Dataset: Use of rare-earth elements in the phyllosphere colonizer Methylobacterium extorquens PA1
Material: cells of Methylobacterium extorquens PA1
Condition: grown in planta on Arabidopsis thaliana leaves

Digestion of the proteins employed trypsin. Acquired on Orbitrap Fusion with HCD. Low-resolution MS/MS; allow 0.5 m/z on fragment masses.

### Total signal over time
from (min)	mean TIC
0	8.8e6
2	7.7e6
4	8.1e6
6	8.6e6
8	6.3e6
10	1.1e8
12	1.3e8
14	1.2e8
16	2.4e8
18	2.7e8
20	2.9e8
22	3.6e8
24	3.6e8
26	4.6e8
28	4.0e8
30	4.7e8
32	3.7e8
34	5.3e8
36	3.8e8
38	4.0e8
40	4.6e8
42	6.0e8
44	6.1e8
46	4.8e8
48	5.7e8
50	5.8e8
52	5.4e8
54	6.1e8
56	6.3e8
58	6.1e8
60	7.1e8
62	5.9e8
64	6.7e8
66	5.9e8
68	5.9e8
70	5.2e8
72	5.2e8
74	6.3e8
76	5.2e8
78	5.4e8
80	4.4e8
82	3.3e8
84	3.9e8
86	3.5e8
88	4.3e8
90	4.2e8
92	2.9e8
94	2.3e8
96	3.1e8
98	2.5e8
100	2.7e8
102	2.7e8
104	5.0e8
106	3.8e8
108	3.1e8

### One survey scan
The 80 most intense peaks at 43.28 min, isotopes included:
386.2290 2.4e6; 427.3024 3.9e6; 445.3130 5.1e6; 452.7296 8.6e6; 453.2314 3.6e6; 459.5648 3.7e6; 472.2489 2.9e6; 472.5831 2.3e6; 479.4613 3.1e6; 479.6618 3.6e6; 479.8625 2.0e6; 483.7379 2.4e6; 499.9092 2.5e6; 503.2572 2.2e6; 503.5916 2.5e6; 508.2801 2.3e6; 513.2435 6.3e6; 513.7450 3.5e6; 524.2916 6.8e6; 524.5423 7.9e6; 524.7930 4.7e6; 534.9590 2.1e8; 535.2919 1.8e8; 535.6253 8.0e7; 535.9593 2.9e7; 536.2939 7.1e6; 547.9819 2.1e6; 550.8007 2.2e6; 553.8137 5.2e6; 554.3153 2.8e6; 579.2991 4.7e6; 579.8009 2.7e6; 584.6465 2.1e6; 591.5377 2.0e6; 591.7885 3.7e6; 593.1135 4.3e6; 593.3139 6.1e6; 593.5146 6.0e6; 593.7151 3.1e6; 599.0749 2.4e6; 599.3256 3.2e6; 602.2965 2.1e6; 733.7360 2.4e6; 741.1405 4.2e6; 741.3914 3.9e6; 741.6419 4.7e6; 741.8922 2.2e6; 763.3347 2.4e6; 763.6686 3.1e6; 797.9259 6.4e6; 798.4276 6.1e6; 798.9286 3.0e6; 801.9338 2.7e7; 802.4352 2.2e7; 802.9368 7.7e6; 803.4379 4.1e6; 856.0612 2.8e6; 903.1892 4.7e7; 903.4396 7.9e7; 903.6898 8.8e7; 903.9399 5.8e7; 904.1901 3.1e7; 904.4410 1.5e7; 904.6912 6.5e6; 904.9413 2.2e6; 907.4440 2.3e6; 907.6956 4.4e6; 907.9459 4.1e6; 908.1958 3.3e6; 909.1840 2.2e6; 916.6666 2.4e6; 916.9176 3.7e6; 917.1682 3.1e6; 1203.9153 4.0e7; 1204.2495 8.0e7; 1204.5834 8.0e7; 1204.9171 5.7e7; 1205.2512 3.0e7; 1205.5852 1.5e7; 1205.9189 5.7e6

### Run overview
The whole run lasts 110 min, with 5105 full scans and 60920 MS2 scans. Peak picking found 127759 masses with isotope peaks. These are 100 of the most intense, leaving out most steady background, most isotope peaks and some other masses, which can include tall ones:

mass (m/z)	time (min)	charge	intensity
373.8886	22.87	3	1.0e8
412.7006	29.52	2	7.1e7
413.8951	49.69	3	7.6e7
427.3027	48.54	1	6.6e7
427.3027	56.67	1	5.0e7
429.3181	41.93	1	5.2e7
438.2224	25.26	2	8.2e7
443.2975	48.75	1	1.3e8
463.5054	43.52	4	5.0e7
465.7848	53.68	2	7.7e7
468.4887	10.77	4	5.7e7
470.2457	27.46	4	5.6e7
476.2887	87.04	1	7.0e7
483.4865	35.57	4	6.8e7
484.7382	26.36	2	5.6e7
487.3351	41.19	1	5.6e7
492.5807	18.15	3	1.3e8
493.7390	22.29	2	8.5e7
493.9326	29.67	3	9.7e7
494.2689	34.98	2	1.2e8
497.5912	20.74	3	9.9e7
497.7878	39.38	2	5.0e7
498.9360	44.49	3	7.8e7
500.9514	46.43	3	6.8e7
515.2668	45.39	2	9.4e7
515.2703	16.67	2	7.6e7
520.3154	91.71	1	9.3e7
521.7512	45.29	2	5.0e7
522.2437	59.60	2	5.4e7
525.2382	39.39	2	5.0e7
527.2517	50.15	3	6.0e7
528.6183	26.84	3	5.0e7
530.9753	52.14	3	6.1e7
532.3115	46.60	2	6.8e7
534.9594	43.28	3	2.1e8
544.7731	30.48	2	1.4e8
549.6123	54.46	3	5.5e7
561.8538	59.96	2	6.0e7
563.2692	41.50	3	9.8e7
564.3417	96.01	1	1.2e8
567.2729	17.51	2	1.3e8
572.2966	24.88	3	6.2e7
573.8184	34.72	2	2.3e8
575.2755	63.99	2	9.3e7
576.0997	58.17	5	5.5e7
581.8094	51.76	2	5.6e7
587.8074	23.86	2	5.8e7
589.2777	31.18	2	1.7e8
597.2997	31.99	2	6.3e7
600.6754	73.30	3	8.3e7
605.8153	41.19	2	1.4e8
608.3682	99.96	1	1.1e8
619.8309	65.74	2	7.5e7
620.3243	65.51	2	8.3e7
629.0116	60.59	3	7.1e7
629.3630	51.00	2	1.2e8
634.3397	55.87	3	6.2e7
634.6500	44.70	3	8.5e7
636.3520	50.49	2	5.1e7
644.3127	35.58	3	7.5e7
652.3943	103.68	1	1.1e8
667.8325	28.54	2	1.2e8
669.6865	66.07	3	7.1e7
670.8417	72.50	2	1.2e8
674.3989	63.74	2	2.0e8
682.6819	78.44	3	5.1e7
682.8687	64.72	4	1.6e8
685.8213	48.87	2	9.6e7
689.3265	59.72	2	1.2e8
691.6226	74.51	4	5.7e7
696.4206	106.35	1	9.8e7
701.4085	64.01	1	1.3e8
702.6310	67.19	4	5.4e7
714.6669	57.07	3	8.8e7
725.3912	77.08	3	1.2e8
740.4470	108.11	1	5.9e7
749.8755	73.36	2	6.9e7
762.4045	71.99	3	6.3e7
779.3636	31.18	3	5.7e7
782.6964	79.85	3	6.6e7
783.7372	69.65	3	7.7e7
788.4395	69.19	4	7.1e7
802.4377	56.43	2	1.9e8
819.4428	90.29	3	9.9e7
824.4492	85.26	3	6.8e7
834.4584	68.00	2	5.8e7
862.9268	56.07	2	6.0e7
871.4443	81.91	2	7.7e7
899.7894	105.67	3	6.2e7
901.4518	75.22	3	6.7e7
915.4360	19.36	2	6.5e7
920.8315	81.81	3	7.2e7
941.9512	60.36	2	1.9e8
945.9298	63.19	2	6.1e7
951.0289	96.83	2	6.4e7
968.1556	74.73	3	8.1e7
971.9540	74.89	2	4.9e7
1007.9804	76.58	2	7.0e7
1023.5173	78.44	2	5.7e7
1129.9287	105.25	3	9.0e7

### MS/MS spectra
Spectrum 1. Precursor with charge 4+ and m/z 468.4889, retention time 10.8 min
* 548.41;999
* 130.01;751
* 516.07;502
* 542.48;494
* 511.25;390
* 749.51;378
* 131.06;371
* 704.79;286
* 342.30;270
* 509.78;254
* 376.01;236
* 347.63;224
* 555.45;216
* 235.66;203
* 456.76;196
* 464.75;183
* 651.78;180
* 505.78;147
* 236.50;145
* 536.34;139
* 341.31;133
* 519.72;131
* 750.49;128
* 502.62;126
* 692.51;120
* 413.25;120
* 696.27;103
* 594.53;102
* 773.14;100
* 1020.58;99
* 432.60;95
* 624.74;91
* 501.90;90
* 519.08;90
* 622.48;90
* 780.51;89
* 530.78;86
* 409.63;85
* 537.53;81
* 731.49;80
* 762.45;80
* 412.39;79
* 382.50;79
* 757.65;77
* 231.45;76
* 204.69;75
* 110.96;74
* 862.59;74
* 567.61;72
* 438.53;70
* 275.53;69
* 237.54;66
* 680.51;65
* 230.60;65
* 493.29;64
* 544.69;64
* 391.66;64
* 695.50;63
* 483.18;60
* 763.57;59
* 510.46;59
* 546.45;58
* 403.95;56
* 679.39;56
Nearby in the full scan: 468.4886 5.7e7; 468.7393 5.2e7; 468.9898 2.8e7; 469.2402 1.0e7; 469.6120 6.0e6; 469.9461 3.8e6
Suggested sequence: TKPHC[Carbamidomethyl]NIGTIGHVDHGK
Probability correct: 99%
Fragment ions:
548.41 y15+++
516.07 y14+++
511.25 y10++ or b14+++
749.51 y7+
704.79 y13++
555.45 y5+
341.31 y3+
750.49 y7+ 13C
692.51 y6+
773.14 y14++
1020.58 y10+
624.74 y12++
501.90 y10-H2O++
731.49 y7-H2O+
862.59 y8+
567.61 y11++
695.50 y13-H2O++

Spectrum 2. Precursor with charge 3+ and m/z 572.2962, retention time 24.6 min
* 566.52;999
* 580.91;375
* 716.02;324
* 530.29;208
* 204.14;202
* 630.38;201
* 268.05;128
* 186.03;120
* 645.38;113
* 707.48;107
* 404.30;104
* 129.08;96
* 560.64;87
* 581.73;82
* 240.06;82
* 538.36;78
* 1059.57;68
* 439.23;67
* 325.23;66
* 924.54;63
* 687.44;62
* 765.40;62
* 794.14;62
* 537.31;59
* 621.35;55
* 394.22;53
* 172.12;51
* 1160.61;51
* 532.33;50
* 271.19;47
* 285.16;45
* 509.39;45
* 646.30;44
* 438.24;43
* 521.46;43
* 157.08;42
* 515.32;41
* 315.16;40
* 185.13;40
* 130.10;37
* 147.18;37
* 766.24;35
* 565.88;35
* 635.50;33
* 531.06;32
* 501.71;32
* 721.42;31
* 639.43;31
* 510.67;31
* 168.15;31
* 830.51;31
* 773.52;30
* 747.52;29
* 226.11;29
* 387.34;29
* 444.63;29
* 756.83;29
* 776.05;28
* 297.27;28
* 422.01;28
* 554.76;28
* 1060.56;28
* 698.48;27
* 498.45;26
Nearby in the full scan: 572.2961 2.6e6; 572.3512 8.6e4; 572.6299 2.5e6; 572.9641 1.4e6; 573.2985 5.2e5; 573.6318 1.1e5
Suggested sequence: QGVGNVTGNDKLQAEGK
Probability correct: 99%
Fragment ions:
566.52 parent-H2O+++
580.91 y11++
716.02 y14++
530.29 y10++
204.14 y2+
630.38 y12++
268.05 b3-NH3+
186.03 b2+
645.38 y6+
404.30 y4+
129.08 y1-H2O+
538.36 b6-NH3+
1059.57 y10+
439.23 b5-NH3+
325.23 b4-NH3+
687.44 y13++
765.40 y15++
794.14 y16++
537.31 b6-H2O+
1160.61 y11+
532.33 y5+
285.16 b3+
646.30 y6+ 13C
438.24 b5-H2O+
315.16 y3-H2O+
147.18 y1+
501.71 y9++
639.43 b7-NH3+
168.15 b2-H2O+
773.52 y7+
1060.56 y10+ 13C

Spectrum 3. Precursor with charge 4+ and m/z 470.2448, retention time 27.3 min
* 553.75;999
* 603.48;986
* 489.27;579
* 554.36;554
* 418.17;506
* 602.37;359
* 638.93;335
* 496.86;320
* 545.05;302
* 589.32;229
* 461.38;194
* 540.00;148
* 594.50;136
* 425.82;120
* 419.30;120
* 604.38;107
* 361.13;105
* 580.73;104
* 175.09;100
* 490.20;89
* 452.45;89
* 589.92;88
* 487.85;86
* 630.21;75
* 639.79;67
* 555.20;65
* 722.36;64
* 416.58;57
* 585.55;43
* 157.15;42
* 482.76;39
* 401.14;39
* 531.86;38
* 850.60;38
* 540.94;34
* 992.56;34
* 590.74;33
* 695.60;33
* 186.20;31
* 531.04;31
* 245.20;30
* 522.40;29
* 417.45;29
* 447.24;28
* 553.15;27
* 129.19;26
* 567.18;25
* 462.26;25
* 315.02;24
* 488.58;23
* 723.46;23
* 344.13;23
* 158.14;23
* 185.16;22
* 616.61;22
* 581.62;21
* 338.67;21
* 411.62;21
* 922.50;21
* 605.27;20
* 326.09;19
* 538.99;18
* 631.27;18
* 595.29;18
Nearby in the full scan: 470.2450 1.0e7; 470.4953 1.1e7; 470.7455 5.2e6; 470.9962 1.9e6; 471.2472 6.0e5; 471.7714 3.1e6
Suggested sequence: EALRDHQAANVALAGGER
Probability correct: 99%
Fragment ions:
553.75 b10++
603.48 b11++
489.27 y5+
418.17 y4+
602.37 y6+
638.93 b12++
496.86 b9++
461.38 b8++
594.50 b11-H2O++
425.82 b7++
419.30 y4+ 13C
361.13 y3+
175.09 y1+
490.20 y5+ 13C
487.85 b9-H2O++ or b14+++
722.36 b6+
157.15 y1-H2O+
401.14 y4-NH3+
992.56 b9+
245.20 y5++
567.18 b5-H2O+
723.46 b6+ 13C
344.13 y3-NH3+

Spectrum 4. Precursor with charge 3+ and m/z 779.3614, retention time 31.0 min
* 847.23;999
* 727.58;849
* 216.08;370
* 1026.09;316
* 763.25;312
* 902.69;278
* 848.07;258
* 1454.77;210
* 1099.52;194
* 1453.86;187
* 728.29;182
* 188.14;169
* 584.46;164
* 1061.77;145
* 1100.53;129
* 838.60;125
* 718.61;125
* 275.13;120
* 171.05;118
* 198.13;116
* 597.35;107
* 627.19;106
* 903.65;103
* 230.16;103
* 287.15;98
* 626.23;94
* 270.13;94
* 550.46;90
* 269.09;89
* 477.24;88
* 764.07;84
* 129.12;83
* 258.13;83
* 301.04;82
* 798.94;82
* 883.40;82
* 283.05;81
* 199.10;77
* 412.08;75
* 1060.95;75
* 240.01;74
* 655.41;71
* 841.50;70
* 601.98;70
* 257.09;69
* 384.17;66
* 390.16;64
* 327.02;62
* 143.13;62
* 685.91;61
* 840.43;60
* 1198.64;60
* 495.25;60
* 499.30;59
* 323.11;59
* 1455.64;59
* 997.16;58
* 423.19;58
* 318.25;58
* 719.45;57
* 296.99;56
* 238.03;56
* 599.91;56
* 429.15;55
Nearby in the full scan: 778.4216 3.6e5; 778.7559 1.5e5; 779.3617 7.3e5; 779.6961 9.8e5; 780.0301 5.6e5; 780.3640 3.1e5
Suggested sequence: NTAGGDQPAAPGTVGAMNAAGHDQK
Probability correct: 99%
Fragment ions:
847.23 y18++
727.58 y15++
216.08 b2+
763.25 y16++
1099.52 y11+
188.14 a2+
584.46 y5+
1100.53 y11+ 13C
275.13 y2+
198.13 b2-H2O+
627.19 b7-NH3+
287.15 b3+
626.23 b7-H2O+
270.13 b3-NH3+
550.46 y11++
269.09 b3-H2O+
129.12 y1-H2O+
258.13 y2-NH3+
883.40 b10+
1060.95 y23++
655.41 y6+
841.50 b19++
257.09 y2-H2O+
384.17 b5-NH3+
390.16 y3+
840.43 y8+
1198.64 y12+
997.16 y21++
599.91 y12++

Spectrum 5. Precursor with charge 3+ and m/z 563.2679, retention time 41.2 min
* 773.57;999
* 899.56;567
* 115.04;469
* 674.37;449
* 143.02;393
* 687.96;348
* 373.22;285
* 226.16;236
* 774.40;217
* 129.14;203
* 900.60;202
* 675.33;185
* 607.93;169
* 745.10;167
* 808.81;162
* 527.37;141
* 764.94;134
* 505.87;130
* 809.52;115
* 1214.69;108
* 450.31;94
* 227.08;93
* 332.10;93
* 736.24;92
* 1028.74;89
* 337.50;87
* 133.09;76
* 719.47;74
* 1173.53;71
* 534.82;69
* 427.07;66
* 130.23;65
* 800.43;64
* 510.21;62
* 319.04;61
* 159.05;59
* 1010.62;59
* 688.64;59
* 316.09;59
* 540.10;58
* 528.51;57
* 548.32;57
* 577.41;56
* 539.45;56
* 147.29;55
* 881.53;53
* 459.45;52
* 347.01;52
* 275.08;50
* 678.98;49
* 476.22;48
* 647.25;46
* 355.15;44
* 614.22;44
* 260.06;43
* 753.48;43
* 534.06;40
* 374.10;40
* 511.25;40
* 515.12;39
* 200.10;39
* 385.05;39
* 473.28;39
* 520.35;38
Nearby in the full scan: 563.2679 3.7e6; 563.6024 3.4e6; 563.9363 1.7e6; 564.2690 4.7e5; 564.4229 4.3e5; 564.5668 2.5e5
Suggested sequence: AAGNC[Carbamidomethyl]WEPKPGFPEK
Probability correct: 99%
Fragment ions:
773.57 y13++
899.56 y8+
115.04 a2+
674.37 y6+
143.02 b2+
687.96 y11++
373.22 y3+
129.14 y1-H2O+
900.60 y8+ 13C
675.33 y6+ 13C
607.93 y10++
745.10 y12++
808.81 y14++
505.87 y9-H2O++
1214.69 y10+
450.31 y8++
1028.74 y9+
159.05 Imm-W
577.41 y5+
147.29 y1+
881.53 y8-H2O+
678.98 y11-H2O++
355.15 y3-H2O+
374.10 y3+ 13C
200.10 b3+
520.35 y4+

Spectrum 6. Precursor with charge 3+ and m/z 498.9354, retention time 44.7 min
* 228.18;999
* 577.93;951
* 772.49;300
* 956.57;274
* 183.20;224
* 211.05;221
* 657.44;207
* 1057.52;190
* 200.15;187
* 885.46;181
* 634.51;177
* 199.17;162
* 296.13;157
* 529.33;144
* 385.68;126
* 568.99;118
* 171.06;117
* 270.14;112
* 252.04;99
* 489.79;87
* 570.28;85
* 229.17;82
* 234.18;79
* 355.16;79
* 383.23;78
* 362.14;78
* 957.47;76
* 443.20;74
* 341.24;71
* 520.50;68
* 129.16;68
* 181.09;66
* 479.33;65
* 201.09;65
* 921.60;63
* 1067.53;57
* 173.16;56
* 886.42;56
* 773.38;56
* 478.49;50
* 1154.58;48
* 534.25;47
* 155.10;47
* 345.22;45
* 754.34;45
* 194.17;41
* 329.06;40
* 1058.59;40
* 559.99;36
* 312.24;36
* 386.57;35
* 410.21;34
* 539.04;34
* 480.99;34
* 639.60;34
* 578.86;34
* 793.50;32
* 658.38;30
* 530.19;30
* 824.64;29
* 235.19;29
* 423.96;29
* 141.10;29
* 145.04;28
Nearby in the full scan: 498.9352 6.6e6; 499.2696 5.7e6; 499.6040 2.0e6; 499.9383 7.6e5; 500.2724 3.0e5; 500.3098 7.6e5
Suggested sequence: LNLPTALDSAHQSK
Probability correct: 99%
Fragment ions:
228.18 b2+
577.93 y11++
772.49 y7+
956.57 y9+
211.05 b2-NH3+
657.44 y6+
1057.52 y10+
200.15 a2+
885.46 y8+
634.51 y12++
296.13 y8+++
529.33 y10++
385.68 y11+++
568.99 y11-H2O++
489.79 b10-H2O++
570.28 y5+
234.18 y2+
957.47 y9+ 13C
443.20 y8++
341.24 b3+
129.16 y1-H2O+
886.42 y8+ 13C
773.38 y7+ 13C
1154.58 y11+
345.22 y3-NH3+
754.34 y7-H2O+
1058.59 y10+ 13C
658.38 y6+ 13C

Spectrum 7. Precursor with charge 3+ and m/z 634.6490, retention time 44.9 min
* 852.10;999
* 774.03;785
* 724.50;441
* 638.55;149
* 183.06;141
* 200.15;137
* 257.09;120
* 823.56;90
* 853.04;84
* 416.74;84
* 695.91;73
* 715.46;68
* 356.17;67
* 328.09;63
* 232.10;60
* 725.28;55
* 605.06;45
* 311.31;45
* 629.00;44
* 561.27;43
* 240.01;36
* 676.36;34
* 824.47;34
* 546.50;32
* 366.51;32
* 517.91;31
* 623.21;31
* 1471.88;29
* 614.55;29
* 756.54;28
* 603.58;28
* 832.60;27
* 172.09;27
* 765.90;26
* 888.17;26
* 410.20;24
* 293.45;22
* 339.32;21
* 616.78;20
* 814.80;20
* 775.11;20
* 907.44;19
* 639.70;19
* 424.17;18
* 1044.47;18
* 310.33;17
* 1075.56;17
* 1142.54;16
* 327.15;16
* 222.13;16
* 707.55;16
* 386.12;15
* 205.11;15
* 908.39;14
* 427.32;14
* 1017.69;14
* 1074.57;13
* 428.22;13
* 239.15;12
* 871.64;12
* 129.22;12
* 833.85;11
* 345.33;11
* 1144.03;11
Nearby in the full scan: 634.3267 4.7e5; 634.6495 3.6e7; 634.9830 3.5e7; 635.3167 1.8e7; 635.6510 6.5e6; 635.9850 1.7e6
Suggested sequence: AQGVVGDALGSDRDSLEGR
Probability correct: 98%
Fragment ions:
852.10 y17++
774.03 y15++
724.50 y14++
638.55 y12++
183.06 b2-NH3+
200.15 b2+
257.09 b3+
823.56 y16++
416.74 y7++
695.91 y13++
356.17 b4+
232.10 y2+
561.27 y5+
240.01 b3-NH3+
676.36 y6+
546.50 y10++
517.91 y9++
172.09 a2+

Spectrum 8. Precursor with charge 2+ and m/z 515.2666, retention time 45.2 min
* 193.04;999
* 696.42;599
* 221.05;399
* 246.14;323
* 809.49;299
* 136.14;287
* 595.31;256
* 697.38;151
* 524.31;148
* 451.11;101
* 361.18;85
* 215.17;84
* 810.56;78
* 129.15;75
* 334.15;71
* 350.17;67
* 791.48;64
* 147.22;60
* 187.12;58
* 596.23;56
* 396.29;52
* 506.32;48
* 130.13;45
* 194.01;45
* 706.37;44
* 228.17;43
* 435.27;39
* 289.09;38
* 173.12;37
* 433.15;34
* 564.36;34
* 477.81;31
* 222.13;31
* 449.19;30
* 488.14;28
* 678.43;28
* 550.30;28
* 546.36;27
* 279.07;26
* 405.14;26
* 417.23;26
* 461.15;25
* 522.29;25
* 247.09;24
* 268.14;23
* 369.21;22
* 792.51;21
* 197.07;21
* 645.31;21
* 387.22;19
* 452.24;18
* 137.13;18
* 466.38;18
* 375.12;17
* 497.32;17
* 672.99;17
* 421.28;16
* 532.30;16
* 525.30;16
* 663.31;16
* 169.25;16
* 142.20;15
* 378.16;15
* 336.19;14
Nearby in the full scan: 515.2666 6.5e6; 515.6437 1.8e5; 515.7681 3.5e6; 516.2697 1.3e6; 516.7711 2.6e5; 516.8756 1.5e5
Suggested sequence: GYLTAYDVK
Probability correct: 99%
Fragment ions:
193.04 a2+
696.42 y6+
221.05 b2+
246.14 y2+
809.49 y7+
136.14 Imm-Y
595.31 y5+
697.38 y6+ 13C
524.31 y4+
361.18 y3+
810.56 y7+ 13C
129.15 y1-H2O+
334.15 b3+
791.48 y7-H2O+
147.22 y1+
596.23 y5+ 13C
228.17 y2-H2O+
435.27 b4+
678.43 y6-H2O+
417.23 b4-H2O+
525.30 y4+ 13C

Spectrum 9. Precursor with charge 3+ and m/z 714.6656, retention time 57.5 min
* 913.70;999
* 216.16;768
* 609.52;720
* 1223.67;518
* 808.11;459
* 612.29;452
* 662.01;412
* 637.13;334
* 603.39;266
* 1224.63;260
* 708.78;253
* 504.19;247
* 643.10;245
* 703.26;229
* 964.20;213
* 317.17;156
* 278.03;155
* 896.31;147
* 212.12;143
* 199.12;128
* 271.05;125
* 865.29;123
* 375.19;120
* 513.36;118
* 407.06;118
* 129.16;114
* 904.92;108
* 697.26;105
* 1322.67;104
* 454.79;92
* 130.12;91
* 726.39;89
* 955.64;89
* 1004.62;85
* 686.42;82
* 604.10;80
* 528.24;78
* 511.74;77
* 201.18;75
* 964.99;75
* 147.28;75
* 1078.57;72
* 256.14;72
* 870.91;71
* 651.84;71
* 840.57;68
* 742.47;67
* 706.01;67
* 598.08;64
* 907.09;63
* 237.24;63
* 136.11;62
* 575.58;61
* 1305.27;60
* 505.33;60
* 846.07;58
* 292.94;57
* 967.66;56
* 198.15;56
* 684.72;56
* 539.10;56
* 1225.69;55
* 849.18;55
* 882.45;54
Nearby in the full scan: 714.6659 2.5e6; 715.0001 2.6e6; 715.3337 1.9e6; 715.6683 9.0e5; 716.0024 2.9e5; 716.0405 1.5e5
Suggested sequence: TNTPNYEVPTEMRDFAEK
Probability correct: 99%
Fragment ions:
913.70 y15++
216.16 b2+
609.52 y15+++ or y5+
1223.67 y10+
808.11 y13++
612.29 y10++
662.01 y11++
603.39 y10-H2O++ or y15-H2O+++
1224.63 y10+ 13C
708.78 parent-H2O+++
643.10 y16+++
964.20 y16++
317.17 b3+
199.12 b2-NH3+
865.29 y14++
513.36 y8++
129.16 y1-H2O+
1322.67 y11+
726.39 y12++
528.24 b5+
147.28 y1+
136.11 Imm-Y
198.15 b2-H2O+

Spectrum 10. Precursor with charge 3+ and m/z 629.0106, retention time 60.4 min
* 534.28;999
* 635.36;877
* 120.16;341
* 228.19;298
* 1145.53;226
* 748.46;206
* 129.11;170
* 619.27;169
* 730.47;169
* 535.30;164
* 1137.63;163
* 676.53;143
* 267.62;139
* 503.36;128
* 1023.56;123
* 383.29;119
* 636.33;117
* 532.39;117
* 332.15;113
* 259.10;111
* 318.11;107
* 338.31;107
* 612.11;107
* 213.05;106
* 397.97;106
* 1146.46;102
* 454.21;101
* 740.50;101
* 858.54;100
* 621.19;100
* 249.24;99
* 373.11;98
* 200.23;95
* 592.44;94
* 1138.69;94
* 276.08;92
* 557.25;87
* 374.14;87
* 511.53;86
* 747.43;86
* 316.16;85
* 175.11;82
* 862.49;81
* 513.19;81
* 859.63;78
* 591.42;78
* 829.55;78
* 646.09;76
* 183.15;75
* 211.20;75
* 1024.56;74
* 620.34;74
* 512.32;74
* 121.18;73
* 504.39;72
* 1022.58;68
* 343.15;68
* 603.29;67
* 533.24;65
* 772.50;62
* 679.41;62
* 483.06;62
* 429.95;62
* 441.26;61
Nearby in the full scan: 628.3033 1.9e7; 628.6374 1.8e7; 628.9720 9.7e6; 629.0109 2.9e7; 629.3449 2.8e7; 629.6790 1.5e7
Suggested sequence: LNDGVKLPDANITPVYR
Probability correct: 99%
Fragment ions:
534.28 y4+
635.36 y5+
228.19 b2+
1145.53 y10+
748.46 y6+
730.47 y6-H2O+
535.30 y4+ 13C
1137.63 b11+
676.53 b13++
267.62 y4++
503.36 b10-H2O++
1023.56 b10+
636.33 y5+ 13C
338.31 y2+
1146.46 y10+ 13C
740.50 b7+
200.23 a2+
1138.69 b11+ 13C
175.11 y1+
862.49 y7+
591.42 y16+++
829.55 y15++
211.20 b2-NH3+
1024.56 b10+ 13C
343.15 b3+

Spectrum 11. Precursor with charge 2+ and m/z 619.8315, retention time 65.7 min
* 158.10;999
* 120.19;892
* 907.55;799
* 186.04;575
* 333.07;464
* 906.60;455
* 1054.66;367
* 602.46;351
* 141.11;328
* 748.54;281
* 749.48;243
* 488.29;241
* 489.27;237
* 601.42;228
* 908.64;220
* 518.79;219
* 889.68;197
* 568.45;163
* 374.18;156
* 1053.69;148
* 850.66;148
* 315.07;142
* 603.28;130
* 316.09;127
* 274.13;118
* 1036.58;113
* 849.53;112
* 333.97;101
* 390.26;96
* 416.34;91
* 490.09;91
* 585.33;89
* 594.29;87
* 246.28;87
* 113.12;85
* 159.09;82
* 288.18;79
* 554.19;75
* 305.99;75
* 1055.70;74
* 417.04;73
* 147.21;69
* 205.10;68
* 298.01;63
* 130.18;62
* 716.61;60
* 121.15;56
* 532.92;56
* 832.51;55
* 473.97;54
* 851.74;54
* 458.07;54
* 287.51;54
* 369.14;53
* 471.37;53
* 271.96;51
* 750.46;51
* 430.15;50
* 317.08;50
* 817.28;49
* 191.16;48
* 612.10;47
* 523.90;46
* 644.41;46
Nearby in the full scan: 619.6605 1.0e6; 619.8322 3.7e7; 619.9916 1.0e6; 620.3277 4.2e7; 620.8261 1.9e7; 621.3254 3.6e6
Suggested sequence: NAFGTFLNGAVK
Probability correct: 99%
Fragment ions:
158.10 a2+
120.19 Imm-F
186.04 b2+
333.07 b3+
906.60 y9+
748.54 y7+
488.29 y5+
601.42 y6+
374.18 y4+
1053.69 y10+
315.07 b3-H2O+
1036.58 y10-NH3+
849.53 y8+
390.26 b4+
416.34 y8-H2O++
246.28 y2+
147.21 y1+
130.18 y1-NH3+
832.51 y8-NH3+
471.37 y5-NH3+

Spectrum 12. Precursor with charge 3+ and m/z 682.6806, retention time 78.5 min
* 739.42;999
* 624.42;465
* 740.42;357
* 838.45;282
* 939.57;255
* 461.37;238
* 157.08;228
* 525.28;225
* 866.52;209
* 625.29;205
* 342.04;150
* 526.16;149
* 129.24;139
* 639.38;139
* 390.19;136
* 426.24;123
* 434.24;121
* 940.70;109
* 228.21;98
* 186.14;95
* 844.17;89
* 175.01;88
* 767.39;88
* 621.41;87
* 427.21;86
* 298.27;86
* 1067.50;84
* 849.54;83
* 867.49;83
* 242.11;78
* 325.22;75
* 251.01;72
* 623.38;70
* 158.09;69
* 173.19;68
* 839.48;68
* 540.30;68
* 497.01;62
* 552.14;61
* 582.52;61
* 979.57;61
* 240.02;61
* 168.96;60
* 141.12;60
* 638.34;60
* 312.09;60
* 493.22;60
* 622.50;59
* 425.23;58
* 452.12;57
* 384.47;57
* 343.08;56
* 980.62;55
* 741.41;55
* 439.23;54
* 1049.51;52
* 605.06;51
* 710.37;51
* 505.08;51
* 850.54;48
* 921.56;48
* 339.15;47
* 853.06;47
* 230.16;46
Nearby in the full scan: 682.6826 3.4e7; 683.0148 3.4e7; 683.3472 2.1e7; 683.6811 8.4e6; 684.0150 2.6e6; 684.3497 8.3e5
Suggested sequence: GVANPAEQVLQTVDYANTR
Probability correct: 99%
Fragment ions:
739.42 y6+
624.42 y5+
740.42 y6+ 13C
838.45 y7+
939.57 y8+
461.37 y4+
157.08 b2+
525.28 y9-H2O++
866.52 b9+
625.29 y5+ 13C
129.24 a2+
639.38 b7+
390.19 y3+
940.70 y8+ 13C
228.21 b3+
844.17 y15-H2O++
767.39 b8+
621.41 b7-H2O+
1067.50 y9+
867.49 b9+ 13C
325.22 b4-NH3+
839.48 y7+ 13C
979.57 b10+
493.22 b6-NH3+
439.23 b5+
605.06 b12++
921.56 y8-H2O+
853.06 y15++

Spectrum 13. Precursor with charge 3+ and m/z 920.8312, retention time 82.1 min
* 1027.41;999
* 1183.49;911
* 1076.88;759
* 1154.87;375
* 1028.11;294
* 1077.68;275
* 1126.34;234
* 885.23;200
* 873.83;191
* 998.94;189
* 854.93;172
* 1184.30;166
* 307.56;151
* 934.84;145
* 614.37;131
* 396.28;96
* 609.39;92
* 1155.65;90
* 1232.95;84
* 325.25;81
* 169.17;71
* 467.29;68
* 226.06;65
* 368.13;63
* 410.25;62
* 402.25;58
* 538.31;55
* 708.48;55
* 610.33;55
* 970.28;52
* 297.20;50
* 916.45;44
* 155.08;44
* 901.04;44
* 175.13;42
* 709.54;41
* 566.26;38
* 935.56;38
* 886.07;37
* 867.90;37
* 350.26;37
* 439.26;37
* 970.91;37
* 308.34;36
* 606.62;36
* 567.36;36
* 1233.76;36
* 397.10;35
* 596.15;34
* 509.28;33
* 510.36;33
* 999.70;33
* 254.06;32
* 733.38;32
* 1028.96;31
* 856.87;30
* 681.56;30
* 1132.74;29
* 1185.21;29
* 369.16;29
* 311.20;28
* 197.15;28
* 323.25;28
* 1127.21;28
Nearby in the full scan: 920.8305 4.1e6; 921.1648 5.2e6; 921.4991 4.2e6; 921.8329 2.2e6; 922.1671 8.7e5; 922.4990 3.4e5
Suggested sequence: AAGPVGGVVGGAVGAATGTVGGVLGVDPDARR
Probability correct: 90%
Fragment ions:
1027.41 y23++
1183.49 y27++
1076.88 y24++
1154.87 y26++ or y11+
1126.34 y25++
885.23 y19++
873.83 y30+++
998.94 y22++
854.93 y29+++
307.56 y5++
934.84 y20++
614.37 y5+
396.28 b5+
609.39 b8+
1232.95 y28++
402.25 y3+
708.48 b9+
970.28 y21++
297.20 b4+
175.13 y1+
397.10 b5+ 13C
510.36 b7+

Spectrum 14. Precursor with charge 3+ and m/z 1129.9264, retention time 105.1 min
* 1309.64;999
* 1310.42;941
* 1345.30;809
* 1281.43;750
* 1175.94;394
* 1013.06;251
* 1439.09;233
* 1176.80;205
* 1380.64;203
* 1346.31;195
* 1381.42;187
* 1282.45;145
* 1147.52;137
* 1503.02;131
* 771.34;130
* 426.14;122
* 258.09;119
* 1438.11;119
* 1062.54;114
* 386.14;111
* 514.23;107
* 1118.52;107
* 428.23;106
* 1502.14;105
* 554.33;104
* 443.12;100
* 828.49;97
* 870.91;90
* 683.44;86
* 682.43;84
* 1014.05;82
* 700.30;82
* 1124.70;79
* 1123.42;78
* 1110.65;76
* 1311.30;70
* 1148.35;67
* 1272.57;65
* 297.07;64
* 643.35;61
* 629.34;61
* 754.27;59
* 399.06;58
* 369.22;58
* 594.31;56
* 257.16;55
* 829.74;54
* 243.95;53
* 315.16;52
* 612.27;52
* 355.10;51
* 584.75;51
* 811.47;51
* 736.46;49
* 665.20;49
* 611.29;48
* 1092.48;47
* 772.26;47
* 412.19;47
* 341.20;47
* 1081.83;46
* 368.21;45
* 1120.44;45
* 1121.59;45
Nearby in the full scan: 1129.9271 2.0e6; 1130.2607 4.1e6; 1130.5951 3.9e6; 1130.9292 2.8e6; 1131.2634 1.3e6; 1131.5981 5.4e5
Suggested sequence: GAQEGADAAGPIGGIVGGAVGAATGTIGGILGVEDRPR
Probability correct: 90%
Fragment ions:
1309.64 b32++ or y29++
1175.94 y26++
1380.64 y31++
1147.52 y25++
771.34 y6+ or b9+
426.14 b5-NH3+
1438.11 y32++
1062.54 y23++
386.14 b4+
514.23 b6+
1118.52 y24++
428.23 y3+
1502.14 y34++
443.12 b5+
828.49 y7+
870.91 y18++
700.30 b8+
1110.65 b27++
629.34 b7+
257.16 b3+
612.27 b7-NH3+
584.75 y11++
611.29 b7-H2O+
368.21 b4-H2O+

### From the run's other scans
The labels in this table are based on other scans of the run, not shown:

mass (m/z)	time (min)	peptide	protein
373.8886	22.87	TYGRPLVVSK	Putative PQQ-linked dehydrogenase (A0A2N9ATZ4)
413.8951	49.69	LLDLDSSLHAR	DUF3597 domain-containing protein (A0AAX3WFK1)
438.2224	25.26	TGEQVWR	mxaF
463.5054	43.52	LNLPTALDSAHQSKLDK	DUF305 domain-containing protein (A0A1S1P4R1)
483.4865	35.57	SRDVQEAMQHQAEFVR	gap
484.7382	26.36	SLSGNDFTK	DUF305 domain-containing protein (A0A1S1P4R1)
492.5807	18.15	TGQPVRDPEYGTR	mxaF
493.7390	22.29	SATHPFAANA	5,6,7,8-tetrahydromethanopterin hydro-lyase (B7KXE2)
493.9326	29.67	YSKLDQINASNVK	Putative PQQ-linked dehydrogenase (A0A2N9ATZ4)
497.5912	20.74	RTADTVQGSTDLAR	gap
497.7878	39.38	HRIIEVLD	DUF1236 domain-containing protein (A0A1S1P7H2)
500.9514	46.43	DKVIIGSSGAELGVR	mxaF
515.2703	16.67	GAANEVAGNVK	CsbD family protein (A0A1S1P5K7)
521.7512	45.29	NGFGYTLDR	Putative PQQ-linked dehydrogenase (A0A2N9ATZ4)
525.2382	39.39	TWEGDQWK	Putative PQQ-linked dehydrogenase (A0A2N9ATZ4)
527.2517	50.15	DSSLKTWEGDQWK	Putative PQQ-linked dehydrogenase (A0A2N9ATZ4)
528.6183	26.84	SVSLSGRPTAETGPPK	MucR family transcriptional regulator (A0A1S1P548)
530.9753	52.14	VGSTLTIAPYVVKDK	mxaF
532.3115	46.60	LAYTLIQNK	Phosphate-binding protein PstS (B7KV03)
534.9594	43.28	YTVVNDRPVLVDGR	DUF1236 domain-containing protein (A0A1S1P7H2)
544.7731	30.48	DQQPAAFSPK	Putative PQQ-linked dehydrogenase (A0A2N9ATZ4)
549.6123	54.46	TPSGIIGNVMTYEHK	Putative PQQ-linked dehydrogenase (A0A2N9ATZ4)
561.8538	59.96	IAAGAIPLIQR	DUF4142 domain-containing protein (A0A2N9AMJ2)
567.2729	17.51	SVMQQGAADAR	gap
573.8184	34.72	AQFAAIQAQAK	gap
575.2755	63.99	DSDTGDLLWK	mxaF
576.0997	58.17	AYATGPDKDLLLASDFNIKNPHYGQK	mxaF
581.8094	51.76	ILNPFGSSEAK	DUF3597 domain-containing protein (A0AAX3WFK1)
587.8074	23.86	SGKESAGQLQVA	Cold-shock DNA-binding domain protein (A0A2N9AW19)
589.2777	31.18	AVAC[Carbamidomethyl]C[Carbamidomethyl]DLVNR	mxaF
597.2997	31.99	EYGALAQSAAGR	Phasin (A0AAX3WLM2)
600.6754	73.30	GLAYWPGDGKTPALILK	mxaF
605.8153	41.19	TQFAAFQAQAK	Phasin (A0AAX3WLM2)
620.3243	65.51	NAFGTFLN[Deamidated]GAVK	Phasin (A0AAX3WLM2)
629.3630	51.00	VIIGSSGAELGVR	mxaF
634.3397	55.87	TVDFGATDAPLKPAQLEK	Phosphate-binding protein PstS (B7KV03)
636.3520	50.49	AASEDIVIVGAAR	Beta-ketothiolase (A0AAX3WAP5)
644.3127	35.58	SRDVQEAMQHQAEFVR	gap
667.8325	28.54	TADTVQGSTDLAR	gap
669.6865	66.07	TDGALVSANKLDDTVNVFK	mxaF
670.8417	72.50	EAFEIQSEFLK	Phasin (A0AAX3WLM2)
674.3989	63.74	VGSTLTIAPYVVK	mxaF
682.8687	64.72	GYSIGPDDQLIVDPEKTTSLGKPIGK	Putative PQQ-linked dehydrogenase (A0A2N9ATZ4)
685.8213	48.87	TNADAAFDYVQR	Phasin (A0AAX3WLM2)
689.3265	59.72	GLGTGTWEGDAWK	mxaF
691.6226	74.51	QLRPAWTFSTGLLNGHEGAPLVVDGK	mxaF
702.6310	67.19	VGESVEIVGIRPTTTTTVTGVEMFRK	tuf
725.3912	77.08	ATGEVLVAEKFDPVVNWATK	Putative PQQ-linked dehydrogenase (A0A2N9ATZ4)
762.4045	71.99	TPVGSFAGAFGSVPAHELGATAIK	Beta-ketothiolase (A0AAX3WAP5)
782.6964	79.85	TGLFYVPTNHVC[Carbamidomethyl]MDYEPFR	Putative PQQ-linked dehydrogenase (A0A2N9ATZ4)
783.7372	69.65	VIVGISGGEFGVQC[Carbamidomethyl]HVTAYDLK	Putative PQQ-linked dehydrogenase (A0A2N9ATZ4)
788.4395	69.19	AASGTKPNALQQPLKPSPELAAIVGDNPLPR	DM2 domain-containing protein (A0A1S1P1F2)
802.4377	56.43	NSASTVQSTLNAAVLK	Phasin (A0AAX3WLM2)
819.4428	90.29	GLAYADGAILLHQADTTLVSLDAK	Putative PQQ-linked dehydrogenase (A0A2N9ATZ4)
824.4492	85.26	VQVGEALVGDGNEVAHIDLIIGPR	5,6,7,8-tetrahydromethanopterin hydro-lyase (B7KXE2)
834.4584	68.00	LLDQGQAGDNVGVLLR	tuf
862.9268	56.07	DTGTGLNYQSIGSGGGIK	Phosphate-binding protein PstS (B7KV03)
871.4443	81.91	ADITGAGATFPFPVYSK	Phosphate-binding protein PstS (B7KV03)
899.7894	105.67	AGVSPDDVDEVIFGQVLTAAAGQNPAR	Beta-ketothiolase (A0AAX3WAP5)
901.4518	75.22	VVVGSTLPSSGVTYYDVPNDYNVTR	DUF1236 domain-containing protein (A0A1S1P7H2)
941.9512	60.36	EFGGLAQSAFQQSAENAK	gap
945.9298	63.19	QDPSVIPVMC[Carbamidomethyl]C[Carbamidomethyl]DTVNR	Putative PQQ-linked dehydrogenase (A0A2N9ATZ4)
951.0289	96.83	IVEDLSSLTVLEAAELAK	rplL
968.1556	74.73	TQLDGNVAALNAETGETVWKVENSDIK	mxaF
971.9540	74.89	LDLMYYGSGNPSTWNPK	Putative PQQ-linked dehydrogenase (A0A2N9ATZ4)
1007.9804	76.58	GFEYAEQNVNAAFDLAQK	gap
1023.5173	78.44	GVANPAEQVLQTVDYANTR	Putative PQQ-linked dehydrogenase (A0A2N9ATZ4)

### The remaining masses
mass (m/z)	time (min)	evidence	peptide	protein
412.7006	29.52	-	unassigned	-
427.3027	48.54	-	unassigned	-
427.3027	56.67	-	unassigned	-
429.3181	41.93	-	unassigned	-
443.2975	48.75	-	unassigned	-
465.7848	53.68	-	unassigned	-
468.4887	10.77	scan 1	TKPHC[Carbamidomethyl]NIGTIGHVDHGK	tuf
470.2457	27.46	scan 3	EALRDHQAANVALAGGER	DUF305 domain-containing protein (A0A1S1P4X6)
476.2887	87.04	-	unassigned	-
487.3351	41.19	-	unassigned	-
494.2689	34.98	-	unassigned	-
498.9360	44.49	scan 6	LNLPTALDSAHQSK	DUF305 domain-containing protein (A0A1S1P4R1)
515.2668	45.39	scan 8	GYLTAYDVK	mxaF
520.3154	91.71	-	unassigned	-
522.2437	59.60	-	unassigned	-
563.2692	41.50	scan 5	AAGNC[Carbamidomethyl]WEPKPGFPEK	mxaI
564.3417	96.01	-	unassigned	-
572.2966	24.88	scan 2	QGVGNVTGNDKLQAEGK	CsbD family protein (A0A1S1P5K7)
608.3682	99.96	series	likely a PEG-type polymer or detergent, in a series with steps of C2H4O	-
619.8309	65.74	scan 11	NAFGTFLNGAVK	Phasin (A0AAX3WLM2)
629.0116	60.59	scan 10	LNDGVKLPDANITPVYR	Phosphate-binding protein PstS (B7KV03)
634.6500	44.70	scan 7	AQGVVGDALGSDRDSLEGR	CsbD-like domain-containing protein (A0A1S1P3S1)
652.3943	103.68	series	likely a PEG-type polymer or detergent, in a series with steps of C2H4O	-
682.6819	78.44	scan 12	GVANPAEQVLQTVDYANTR	Putative PQQ-linked dehydrogenase (A0A2N9ATZ4)
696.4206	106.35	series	likely a PEG-type polymer or detergent, in a series with steps of C2H4O	-
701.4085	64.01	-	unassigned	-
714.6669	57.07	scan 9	TNTPNYEVPTEMRDFAEK	gap
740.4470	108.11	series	likely a PEG-type polymer or detergent, in a series with steps of C2H4O	-
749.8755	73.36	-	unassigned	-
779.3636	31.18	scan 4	NTAGGDQPAAPGTVGAMNAAGHDQK	Exopolysaccharide production protein YjbE (A0A1S1P7Y3)
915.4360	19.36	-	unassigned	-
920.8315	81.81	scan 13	AAGPVGGVVGGAVGAATGTVGGVLGVDPDARR	Carboxylesterase (A0A1P8QUP8)
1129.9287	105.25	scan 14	GAQEGADAAGPIGGIVGGAVGAATGTIGGILGVEDRPR	DUF1236 domain-containing protein (A0A1S1P7H2)

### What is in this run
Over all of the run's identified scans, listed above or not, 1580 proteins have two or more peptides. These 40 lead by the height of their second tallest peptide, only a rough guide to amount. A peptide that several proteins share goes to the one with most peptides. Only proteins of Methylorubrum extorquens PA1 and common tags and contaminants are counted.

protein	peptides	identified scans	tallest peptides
Granule-associated protein (gap, A0A1S1P557, Methylorubrum extorquens)	22	140	2.3e8 1.9e8 1.3e8
Methanol dehydrogenase, alpha subunit (mxaF, A0A1P8QPB7, Methylorubrum extorquens)	67	278	2.0e8 1.7e8 1.3e8
Putative PQQ-linked dehydrogenase (TK0001_4166, A0A2N9ATZ4, Methylorubrum extorquens)	55	321	1.6e8 1.4e8 1.2e8
Phasin (KEC54_12575, A0AAX3WLM2, Methylorubrum extorquens)	12	54	1.9e8 1.4e8 1.2e8
DUF1236 domain-containing protein (BK022_06895, A0A1S1P7H2, Methylorubrum extorquens)	7	36	2.1e8 9.0e7 6.7e7
Phosphate-binding protein PstS (Mchl_5180, B7KV03, Methylorubrum extorquens)	35	106	7.7e7 7.1e7 6.8e7
5,6,7,8-tetrahydromethanopterin hydro-lyase (Mchl_2169, B7KXE2, Methylorubrum extorquens)	10	84	8.5e7 6.8e7 3.3e7
Beta-ketothiolase (KEC54_19050, A0AAX3WAP5, Methylorubrum extorquens)	27	97	6.3e7 6.2e7 5.1e7
CsbD family protein (BK022_12065, A0A1S1P5K7, Methylorubrum extorquens)	9	31	7.6e7 6.2e7 6.6e6
Elongation factor Tu (tuf, A0AAX3WDS1, Methylorubrum extorquens)	25	86	5.8e7 5.7e7 5.4e7
DUF305 domain-containing protein (BK022_13360, A0A1S1P4R1, Methylorubrum extorquens)	23	79	7.8e7 5.6e7 5.0e7
DUF3597 domain-containing protein (KEC54_25235, A0AAX3WFK1, Methylorubrum extorquens)	5	18	7.6e7 5.6e7 2.9e7
Exopolysaccharide production protein YjbE (BK022_15175, A0A1S1P7Y3, Methylorubrum extorquens)	10	75	5.7e7 4.7e7 3.0e7
ATP synthase subunit beta (atpD, A0A1S1P256, Methylorubrum extorquens)	33	98	5.2e7 4.4e7 2.7e7
DUF4142 domain-containing protein (TK0001_1768, A0A2N9AMJ2, Methylorubrum extorquens)	4	12	6.0e7 4.4e7 3.3e7
MucR family transcriptional regulator (BK022_13620, A0A1S1P548, Methylorubrum extorquens)	19	69	5.0e7 4.3e7 2.7e7
Chaperonin GroEL (groEL, A0A1S1NYT7, Methylorubrum extorquens)	52	126	4.9e7 4.2e7 3.4e7
DUF305 domain-containing protein (BK022_10350, A0A1S1P4X6, Methylorubrum extorquens)	7	59	5.6e7 4.2e7 7.1e6
Methanol dehydrogenase [cytochrome c] subunit 2 (mxaI, A0A2N9AL61, Methylorubrum extorquens)	12	42	9.8e7 4.2e7 1.6e7
Acetoacetyl-CoA reductase (phbB, A0A1S1P0X8, Methylorubrum extorquens)	20	49	4.9e7 4.1e7 3.4e7
DUF883 family protein (KEC54_08950, A0AAX3WJ93, Methylorubrum extorquens)	14	34	4.2e7 4.0e7 1.6e7
Dehydrogenase (BK022_18175, A0A1S1P2Q2, Methylorubrum extorquens)	44	100	4.5e7 3.8e7 2.6e7
ATP synthase subunit alpha (atpA, A9W2R3, Methylorubrum extorquens)	42	106	4.1e7 3.6e7 3.5e7
NAD(P) transhydrogenase subunit alpha part 1 (KEC54_15500, A0AAX3WBF7, Methylorubrum extorquens)	31	111	4.3e7 3.5e7 2.8e7
Cyclic nucleotide-binding domain-containing protein (eshA, A0A1P8QJB3, Methylorubrum extorquens)	43	104	3.5e7 3.4e7 2.7e7
PepSY domain-containing protein (KEC54_22350, A0AAX3WCC1, Methylorubrum extorquens)	20	60	4.1e7 3.4e7 3.2e7
Aldehyde dehydrogenase (aldA, A0A1S1P1Q5, Methylorubrum extorquens)	29	78	4.1e7 3.3e7 2.8e7
Cold-shock DNA-binding domain protein (TK0001_4950, A0A2N9AW19, Methylorubrum extorquens)	12	34	5.8e7 3.3e7 3.1e7
CsbD-like domain-containing protein (BK022_13120, A0A1S1P3S1, Methylorubrum extorquens)	7	24	8.5e7 3.3e7 8.7e6
DUF2382 domain-containing protein (BK022_02680, A0A1S1P4M4, Methylorubrum extorquens)	27	58	4.3e7 2.9e7 2.8e7
STAS/SEC14 domain-containing protein (BK022_08725, A0A1S1P1V3, Methylorubrum extorquens)	11	34	2.8e7 2.7e7 2.3e7
Invasion-associated locus B family protein (BK022_24090, A0A1S1P127, Methylorubrum extorquens)	14	48	3.0e7 2.6e7 1.3e7
Glutamine synthetase (glnA, A0A1S1P5A7, Methylorubrum extorquens)	27	65	2.7e7 2.5e7 1.9e7
Uncharacterized protein (TK0001_3013, A0A2N9AQH5, Methylorubrum extorquens)	15	44	3.2e7 2.5e7 1.6e7
Uncharacterized protein (Mchl_3906, B7KYG7, Methylorubrum extorquens)	11	37	4.0e7 2.4e7 1.3e7
Uncharacterized protein (BK022_04905, A0A1S1PA94, Methylorubrum extorquens)	7	21	3.2e7 2.4e7 1.2e7
Malate dehydrogenase (mdh, A9W386, Methylorubrum extorquens)	23	49	2.6e7 2.3e7 1.5e7
Calcium-binding protein (BK022_10105, A0A1S1P9W6, Methylorubrum extorquens)	6	25	3.5e7 2.3e7 1.6e7
Putative transcriptional regulator, cold shock protein (TK0001_2794, A0A1P8QSU0, Methylorubrum extorquens)	28	78	2.7e7 2.2e7 1.6e7
Sulfate ABC transporter substrate-binding protein (KEC54_03190, A0AAX3WGA7, Methylorubrum extorquens)	23	48	2.5e7 2.2e7 2.1e7